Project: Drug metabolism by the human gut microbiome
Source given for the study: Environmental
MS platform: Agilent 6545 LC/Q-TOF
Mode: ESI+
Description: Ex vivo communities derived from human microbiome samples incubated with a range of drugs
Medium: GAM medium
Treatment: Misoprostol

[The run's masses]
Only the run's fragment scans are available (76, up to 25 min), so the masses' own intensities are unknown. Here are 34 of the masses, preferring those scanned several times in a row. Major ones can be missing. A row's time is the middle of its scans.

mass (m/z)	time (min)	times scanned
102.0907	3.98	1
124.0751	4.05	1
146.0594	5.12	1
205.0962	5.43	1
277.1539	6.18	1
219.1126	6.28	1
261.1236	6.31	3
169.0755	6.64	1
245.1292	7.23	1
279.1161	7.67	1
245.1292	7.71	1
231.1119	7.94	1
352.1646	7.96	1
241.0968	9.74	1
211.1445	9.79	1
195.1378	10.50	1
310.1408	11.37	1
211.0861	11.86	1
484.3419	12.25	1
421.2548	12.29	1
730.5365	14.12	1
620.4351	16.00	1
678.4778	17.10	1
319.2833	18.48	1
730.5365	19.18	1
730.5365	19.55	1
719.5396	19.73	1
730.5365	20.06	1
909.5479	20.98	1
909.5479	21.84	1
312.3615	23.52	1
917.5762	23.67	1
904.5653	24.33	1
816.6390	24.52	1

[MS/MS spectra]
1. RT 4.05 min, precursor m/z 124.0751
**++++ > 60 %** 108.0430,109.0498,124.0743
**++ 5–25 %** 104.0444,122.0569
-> Likely formula C7H9NO ([M+H]+, ion C7H10NO+).
Annotated peaks:
  m/z 108.0430 C6H6NO+
  m/z 124.0743 C7H10NO+ precursor
Possible structures for C7H9NO [M+H]+ (probability):
  4-(Methylamino)phenol, CNc1ccc(O)cc1, p=0.35
  something else, p=0.65

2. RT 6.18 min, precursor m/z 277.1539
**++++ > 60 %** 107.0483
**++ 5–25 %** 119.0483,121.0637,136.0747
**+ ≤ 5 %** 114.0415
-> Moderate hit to Cyclo(Tyr-Leu), CC(C)CC1NC(=O)C(Cc2ccc(O)cc2)NC1=O; C15H20N2O3 as [M+H]+. The formula is firmer than the structure.
Annotated peaks:
  m/z 107.0483 C7H7O+
  m/z 119.0483 C8H7O+
  m/z 121.0637 C8H9O+
  m/z 136.0747 C8H10NO+

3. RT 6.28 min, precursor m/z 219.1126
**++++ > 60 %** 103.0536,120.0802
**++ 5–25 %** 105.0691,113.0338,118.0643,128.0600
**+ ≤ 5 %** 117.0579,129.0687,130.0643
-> Likely formula C12H14N2O2 ([M+H]+, ion C12H15N2O2+). Class: Carboxylic acids and derivatives.
Annotated peaks:
  m/z 103.0536 C8H7+
  m/z 105.0691 C8H9+
  m/z 113.0338 C4H5N2O2+
  m/z 118.0643 C8H8N+
  m/z 120.0802 C8H10N+
  m/z 129.0687 C10H9+
Possible structures for C12H14N2O2 [M+H]+ (probability):
  Cyclo(L-Phe-Ala), CC1NC(=O)C(Cc2ccccc2)NC1=O, p=0.15
  something else, p=0.85

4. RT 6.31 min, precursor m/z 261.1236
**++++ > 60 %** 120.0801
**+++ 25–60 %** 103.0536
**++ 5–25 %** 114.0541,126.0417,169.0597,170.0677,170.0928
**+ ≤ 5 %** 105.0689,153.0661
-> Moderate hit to cyclo(Phe-4-Hyp), O=C1NC(Cc2ccccc2)C(=O)N2CC(O)CC12; C14H16N2O3 as [M+H]+. The formula is firmer than the structure.
Annotated peaks:
  m/z 103.0536 C8H7+
  m/z 105.0689 C8H9+
  m/z 114.0541 C5H8NO2+
  m/z 120.0801 C8H10N+
  m/z 153.0661 C7H9N2O2+
  m/z 169.0597 C7H9N2O3+

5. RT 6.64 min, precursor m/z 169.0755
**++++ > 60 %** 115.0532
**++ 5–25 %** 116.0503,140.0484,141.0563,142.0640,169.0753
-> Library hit: Norharman; C11H8N2; [M+H]+; c12cnccc1c1ccccc1[nH]2.
Annotated peaks:
  m/z 115.0532 C9H7+
  m/z 116.0503 C8H6N+
  m/z 140.0484 C10H6N+
  m/z 142.0640 C10H8N+
  m/z 169.0753 C11H9N2+ precursor

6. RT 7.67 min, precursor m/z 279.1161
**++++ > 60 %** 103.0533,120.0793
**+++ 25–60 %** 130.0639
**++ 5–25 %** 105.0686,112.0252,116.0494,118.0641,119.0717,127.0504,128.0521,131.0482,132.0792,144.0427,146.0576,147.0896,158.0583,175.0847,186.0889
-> Likely formula C14H18N2O2S ([M+H]+, ion C14H19N2O2S+).
Annotated peaks:
  m/z 103.0533 C8H7+
  m/z 105.0686 C8H9+
  m/z 116.0494 C8H6N+
  m/z 118.0641 C8H8N+
  m/z 120.0793 C8H10N+
  m/z 127.0504 C5H7N2O2+
  m/z 128.0521 C6H10NS+
  m/z 130.0639 C9H8N+
  m/z 131.0482 C9H7O+
  m/z 132.0792 C9H10N+
  m/z 144.0427 C9H6NO+
  m/z 158.0583 C10H8NO+
  m/z 175.0847 C10H11N2O+
Possible structures for C14H18N2O2S [M+H]+ (probability):
  3-benzyl-6-(2-methylsulfanylethyl)piperazine-2,5-dione, CSCCC1NC(=O)C(Cc2ccccc2)NC1=O (in silico), p=0.21
  something else, p=0.79

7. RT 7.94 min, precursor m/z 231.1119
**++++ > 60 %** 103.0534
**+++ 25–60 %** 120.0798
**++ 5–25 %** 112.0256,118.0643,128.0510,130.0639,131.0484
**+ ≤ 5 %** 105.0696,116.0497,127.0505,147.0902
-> Likely formula C13H14N2O2 ([M+H]+, ion C13H15N2O2+).
Annotated peaks:
  m/z 103.0534 C8H7+
  m/z 118.0643 C8H8N+
  m/z 120.0798 C8H10N+
  m/z 130.0639 C9H8N+
  m/z 131.0484 C9H7O+

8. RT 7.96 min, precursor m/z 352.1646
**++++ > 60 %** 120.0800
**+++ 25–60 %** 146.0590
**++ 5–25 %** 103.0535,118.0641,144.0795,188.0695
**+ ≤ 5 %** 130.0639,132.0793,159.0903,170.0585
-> C20H21N3O3, [M+H]+: H-phe-trp-oh or an isomer (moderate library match). NC(Cc1ccccc1)C(=O)NC(Cc1c[nH]c2ccccc12)C(=O)O.
Annotated peaks:
  m/z 103.0535 C8H7+
  m/z 120.0800 C8H10N+
  m/z 130.0639 C9H8N+
  m/z 146.0590 C9H8NO+
  m/z 159.0903 C10H11N2+
  m/z 188.0695 C11H10NO2+

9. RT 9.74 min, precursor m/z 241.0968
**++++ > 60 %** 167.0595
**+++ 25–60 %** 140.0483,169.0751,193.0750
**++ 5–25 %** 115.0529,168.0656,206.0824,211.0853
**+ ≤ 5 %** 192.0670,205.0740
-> Likely formula C14H12N2O2 ([M+H]+, ion C14H13N2O2+).
Annotated peaks:
  m/z 115.0529 C9H7+
  m/z 140.0483 C10H6N+
  m/z 167.0595 C11H7N2+
  m/z 169.0751 C11H9N2+
  m/z 193.0750 C13H9N2+
  m/z 211.0853 C13H11N2O+
Possible structures for C14H12N2O2 [M+H]+ (probability):
  3-hydroxy-1-(9H-pyrido[3,4-b]indol-1-yl)propan-1-one, O=C(CCO)c1nccc2c1[nH]c1ccccc12 (in silico), p=0.15
  something else, p=0.85

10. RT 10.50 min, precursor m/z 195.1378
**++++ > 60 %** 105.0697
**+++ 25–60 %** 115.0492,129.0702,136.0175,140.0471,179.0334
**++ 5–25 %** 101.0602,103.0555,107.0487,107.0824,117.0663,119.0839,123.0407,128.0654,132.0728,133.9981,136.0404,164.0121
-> Likely formula C12H18O2 ([M+H]+, ion C12H19O2+). Much of the strong signal is not assigned to this ion.

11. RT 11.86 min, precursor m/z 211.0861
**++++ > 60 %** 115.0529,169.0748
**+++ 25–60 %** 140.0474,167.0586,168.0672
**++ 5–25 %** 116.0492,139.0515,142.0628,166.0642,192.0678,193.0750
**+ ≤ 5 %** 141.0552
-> Likely formula C13H10N2O ([M+H]+, ion C13H11N2O+).
Annotated peaks:
  m/z 115.0529 C9H7+
  m/z 116.0492 C8H6N+
  m/z 166.0642 C12H8N+
  m/z 167.0586 C11H7N2+
  m/z 169.0748 C11H9N2+
  m/z 193.0750 C13H9N2+

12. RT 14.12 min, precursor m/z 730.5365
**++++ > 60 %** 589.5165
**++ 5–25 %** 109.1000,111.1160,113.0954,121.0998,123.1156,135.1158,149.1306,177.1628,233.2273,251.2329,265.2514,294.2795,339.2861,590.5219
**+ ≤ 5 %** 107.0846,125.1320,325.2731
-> phosphatidylethanolamine; PE 35:2; C40H76NO8P; [M+H]+.
Annotated peaks:
  m/z 107.0846 C8H11+
  m/z 109.1000 C8H13+
  m/z 111.1160 C8H15+
  m/z 113.0954 C7H13O+
  m/z 121.0998 C9H13+
  m/z 123.1156 C9H15+
  m/z 125.1320 C9H17+
  m/z 135.1158 C10H15+
  m/z 149.1306 C11H17+
  m/z 177.1628 C13H21+
  m/z 233.2273 C17H29+
  m/z 265.2514 C18H33O+
  m/z 294.2795 C19H36NO+
  m/z 325.2731 C20H37O3+
  m/z 339.2861 C21H39O3+
  m/z 589.5165 C38H69O4+

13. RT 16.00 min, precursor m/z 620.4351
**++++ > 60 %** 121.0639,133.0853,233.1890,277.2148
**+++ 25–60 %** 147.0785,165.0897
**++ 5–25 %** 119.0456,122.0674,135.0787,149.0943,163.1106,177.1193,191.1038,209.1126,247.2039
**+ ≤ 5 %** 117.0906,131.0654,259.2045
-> [M+NH4]+ of C32H58O10; a weak lead is CCCCCCCCc1ccc(OCCOCCOCCOCCOCCOCCOCCOCCOCCO)cc1 or something close to it.
Annotated peaks:
  m/z 117.0906 C6H13O2+
  m/z 121.0639 C8H9O+
  m/z 133.0853 C6H13O3+
  m/z 135.0787 C9H11O+
  m/z 147.0785 C10H11O+
  m/z 149.0943 C10H13O+
  m/z 163.1106 C11H15O+
  m/z 165.0897 C10H13O2+
  m/z 233.1890 C16H25O+
  m/z 247.2039 C17H27O+
  m/z 259.2045 C18H27O+
  m/z 277.2148 C18H29O2+

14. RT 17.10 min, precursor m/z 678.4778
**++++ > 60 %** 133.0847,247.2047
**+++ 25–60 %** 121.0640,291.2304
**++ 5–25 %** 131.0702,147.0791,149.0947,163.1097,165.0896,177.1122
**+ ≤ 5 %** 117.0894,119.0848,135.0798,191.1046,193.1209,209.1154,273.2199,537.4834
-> [M+NH4]+ of C35H64O11; a weak lead is CCCCCCCCCc1ccc(OCCOCCOCCOCCOCCOCCOCCOCCOCCOCCO)cc1 or something close to it.
Annotated peaks:
  m/z 121.0640 C8H9O+
  m/z 131.0702 C6H11O3+
  m/z 133.0847 C6H13O3+
  m/z 135.0798 C9H11O+
  m/z 147.0791 C10H11O+
  m/z 149.0947 C10H13O+
  m/z 163.1097 C11H15O+
  m/z 165.0896 C10H13O2+
  m/z 177.1122 C8H17O4+
  m/z 247.2047 C17H27O+
  m/z 273.2199 C19H29O+
  m/z 291.2304 C19H31O2+
Possible structures for C35H64O11 [M+NH4]+ (probability):
  CCCCCCCCCc1ccc(OCCOCCOCCOCCOCCOCCOCCOCCOCCOCCO)cc1, p=0.18
  CC(C)CC(C)CC(C)c1ccc(OCCOCCOCCOCCOCCOCCOCCOCCOCCOCCO)cc1, p=0.06
  CCC(C)CCC(CC)c1ccc(OCCOCCOCCOCCOCCOCCOCCOCCOCCOCCO)cc1, p=0.06
  CCCCCCC(C)(C)c1ccc(OCCOCCOCCOCCOCCOCCOCCOCCOCCOCCO)cc1, p=0.04
  CC(C)CCCCCCc1ccc(OCCOCCOCCOCCOCCOCCOCCOCCOCCOCCO)cc1, p=0.03
  something else, p=0.63

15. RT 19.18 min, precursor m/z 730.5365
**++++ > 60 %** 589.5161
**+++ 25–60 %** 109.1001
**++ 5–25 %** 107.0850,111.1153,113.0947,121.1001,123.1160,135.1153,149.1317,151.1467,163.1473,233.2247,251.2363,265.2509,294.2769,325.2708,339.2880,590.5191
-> Fragments are those of a phosphatidylethanolamine. Mass fits PE 35:2, C40H76NO8P, as [M+H]+.
Annotated peaks:
  m/z 107.0850 C8H11+
  m/z 109.1001 C8H13+
  m/z 111.1153 C8H15+
  m/z 113.0947 C7H13O+
  m/z 121.1001 C9H13+
  m/z 123.1160 C9H15+
  m/z 135.1153 C10H15+
  m/z 149.1317 C11H17+
  m/z 151.1467 C11H19+
  m/z 163.1473 C12H19+
  m/z 233.2247 C17H29+
  m/z 251.2363 C17H31O+
  m/z 265.2509 C18H33O+
  m/z 294.2769 C19H36NO+
  m/z 325.2708 C20H37O3+
  m/z 339.2880 C21H39O3+
  m/z 589.5161 C38H69O4+

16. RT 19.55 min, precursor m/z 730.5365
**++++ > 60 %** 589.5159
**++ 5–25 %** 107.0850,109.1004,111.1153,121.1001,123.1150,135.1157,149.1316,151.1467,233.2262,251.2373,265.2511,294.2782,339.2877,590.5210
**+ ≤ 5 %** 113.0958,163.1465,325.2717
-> PE 35:2, C40H76NO8P, [M+H]+; phosphatidylethanolamine by its class-specific fragments.
Annotated peaks:
  m/z 107.0850 C8H11+
  m/z 109.1004 C8H13+
  m/z 111.1153 C8H15+
  m/z 121.1001 C9H13+
  m/z 123.1150 C9H15+
  m/z 135.1157 C10H15+
  m/z 149.1316 C11H17+
  m/z 151.1467 C11H19+
  m/z 163.1465 C12H19+
  m/z 233.2262 C17H29+
  m/z 251.2373 C17H31O+
  m/z 265.2511 C18H33O+
  m/z 294.2782 C19H36NO+
  m/z 325.2717 C20H37O3+
  m/z 339.2877 C21H39O3+
  m/z 589.5159 C38H69O4+

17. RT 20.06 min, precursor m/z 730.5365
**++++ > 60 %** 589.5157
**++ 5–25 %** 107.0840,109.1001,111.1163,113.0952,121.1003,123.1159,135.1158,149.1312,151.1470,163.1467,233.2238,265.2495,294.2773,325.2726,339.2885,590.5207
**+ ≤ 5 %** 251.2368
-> phosphatidylethanolamine; PE 35:2; C40H76NO8P; [M+H]+.
Annotated peaks:
  m/z 107.0840 C8H11+
  m/z 109.1001 C8H13+
  m/z 111.1163 C8H15+
  m/z 113.0952 C7H13O+
  m/z 121.1003 C9H13+
  m/z 123.1159 C9H15+
  m/z 135.1158 C10H15+
  m/z 149.1312 C11H17+
  m/z 151.1470 C11H19+
  m/z 163.1467 C12H19+
  m/z 233.2238 C17H29+
  m/z 251.2368 C17H31O+
  m/z 265.2495 C18H33O+
  m/z 294.2773 C19H36NO+
  m/z 325.2726 C20H37O3+
  m/z 339.2885 C21H39O3+
  m/z 589.5157 C38H69O4+

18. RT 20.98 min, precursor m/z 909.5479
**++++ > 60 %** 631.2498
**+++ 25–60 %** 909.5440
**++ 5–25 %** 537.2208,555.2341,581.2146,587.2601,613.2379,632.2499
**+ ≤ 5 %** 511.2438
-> Likely formula C55H74N4O6 ([M+Na]+, ion C55H74N4NaO6+).
Annotated peaks:
  m/z 581.2146 C34H30N4NaO4+
  m/z 613.2379 C35H34N4NaO5+
  m/z 909.5440 C55H74N4NaO6+ precursor

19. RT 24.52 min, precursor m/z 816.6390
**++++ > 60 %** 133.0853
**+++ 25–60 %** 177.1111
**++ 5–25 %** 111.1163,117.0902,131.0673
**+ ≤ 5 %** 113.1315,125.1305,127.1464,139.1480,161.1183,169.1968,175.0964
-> [M+NH4]+ of C42H86O13; a weak lead is CCCCCCCCCCCCCCCCCCOCCOCCOCCOCCOCCOCCOCCOCCOCCOCCOCCOCCO or something close to it.
Annotated peaks:
  m/z 111.1163 C8H15+
  m/z 113.1315 C8H17+
  m/z 117.0902 C6H13O2+
  m/z 127.1464 C9H19+
  m/z 133.0853 C6H13O3+
  m/z 177.1111 C8H17O4+
Possible structures for C42H86O13 [M+NH4]+ (probability):
  CCCCCCCCCCCCCCCCCCOCCOCCOCCOCCOCCOCCOCCOCCOCCOCCOCCOCCO, p=0.30
  something else, p=0.70

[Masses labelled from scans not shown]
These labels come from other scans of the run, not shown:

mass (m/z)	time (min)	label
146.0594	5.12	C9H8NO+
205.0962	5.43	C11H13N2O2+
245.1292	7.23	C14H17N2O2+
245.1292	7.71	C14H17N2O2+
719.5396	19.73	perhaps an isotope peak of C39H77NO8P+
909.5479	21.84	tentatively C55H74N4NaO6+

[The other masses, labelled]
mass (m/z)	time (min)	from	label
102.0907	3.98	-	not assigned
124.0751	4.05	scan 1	probably C7H9NO [M+H]+
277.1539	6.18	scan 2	tentatively Cyclo(Tyr-Leu) or an isomer, C15H20N2O3 [M+H]+
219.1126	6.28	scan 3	probably C12H14N2O2 [M+H]+
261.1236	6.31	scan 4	tentatively cyclo(Phe-4-Hyp) or an isomer, C14H16N2O3 [M+H]+
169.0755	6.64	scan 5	putatively Norharman, C11H8N2 [M+H]+
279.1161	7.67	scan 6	probably C14H18N2O2S [M+H]+
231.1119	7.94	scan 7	probably C13H14N2O2 [M+H]+
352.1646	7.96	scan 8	tentatively H-phe-trp-oh or an isomer, C20H21N3O3 [M+H]+
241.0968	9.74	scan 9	probably C14H12N2O2 [M+H]+
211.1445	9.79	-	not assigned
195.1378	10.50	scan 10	probably C12H18O2 [M+H]+ (the spectrum may be mixed)
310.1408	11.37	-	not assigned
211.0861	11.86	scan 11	probably C13H10N2O [M+H]+
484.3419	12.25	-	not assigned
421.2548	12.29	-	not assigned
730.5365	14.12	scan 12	PE 35:2, C40H76NO8P [M+H]+
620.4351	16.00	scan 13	tentatively CCCCCCCCc1ccc(OCCOCCOCCOCCOCCOCCOCCOCCOCCO)cc1 or an isomer, C32H58O10 [M+NH4]+, usually a lab contaminant
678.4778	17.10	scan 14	tentatively CCCCCCCCCc1ccc(OCCOCCOCCOCCOCCOCCOCCOCCOCCOCCO)cc1 or an isomer, C35H64O11 [M+NH4]+, usually a lab contaminant
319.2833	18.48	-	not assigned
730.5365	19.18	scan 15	PE 35:2, C40H76NO8P [M+H]+
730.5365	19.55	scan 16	PE 35:2, C40H76NO8P [M+H]+
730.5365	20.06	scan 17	PE 35:2, C40H76NO8P [M+H]+
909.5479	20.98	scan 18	probably C55H74N4O6 [M+Na]+
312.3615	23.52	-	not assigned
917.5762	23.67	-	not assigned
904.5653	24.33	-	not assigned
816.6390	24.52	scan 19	tentatively CCCCCCCCCCCCCCCCCCOCCOCCOCCOCCOCCOCCOCCOCCOCCOCCOCCOCCO or an isomer, C42H86O13 [M+NH4]+, usually a lab contaminant

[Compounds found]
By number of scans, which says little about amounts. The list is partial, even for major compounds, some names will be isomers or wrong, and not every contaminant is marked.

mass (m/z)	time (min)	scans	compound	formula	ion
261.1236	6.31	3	tentatively cyclo(Phe-4-Hyp) or an isomer	C14H16N2O3	[M+H]+
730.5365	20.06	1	PE 35:2	C40H76NO8P	[M+H]+
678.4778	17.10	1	tentatively CCCCCCCCCc1ccc(OCCOCCOCCOCCOCCOCCOCCOCCOCCOCCO)cc1 or an isomer, usually a lab contaminant	C35H64O11	[M+NH4]+
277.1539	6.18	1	tentatively Cyclo(Tyr-Leu) or an isomer	C15H20N2O3	[M+H]+
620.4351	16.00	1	tentatively CCCCCCCCc1ccc(OCCOCCOCCOCCOCCOCCOCCOCCOCCO)cc1 or an isomer, usually a lab contaminant	C32H58O10	[M+NH4]+
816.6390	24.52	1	tentatively CCCCCCCCCCCCCCCCCCOCCOCCOCCOCCOCCOCCOCCOCCOCCOCCOCCOCCO or an isomer, usually a lab contaminant	C42H86O13	[M+NH4]+
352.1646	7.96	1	tentatively H-phe-trp-oh or an isomer	C20H21N3O3	[M+H]+
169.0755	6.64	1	putatively Norharman	C11H8N2	[M+H]+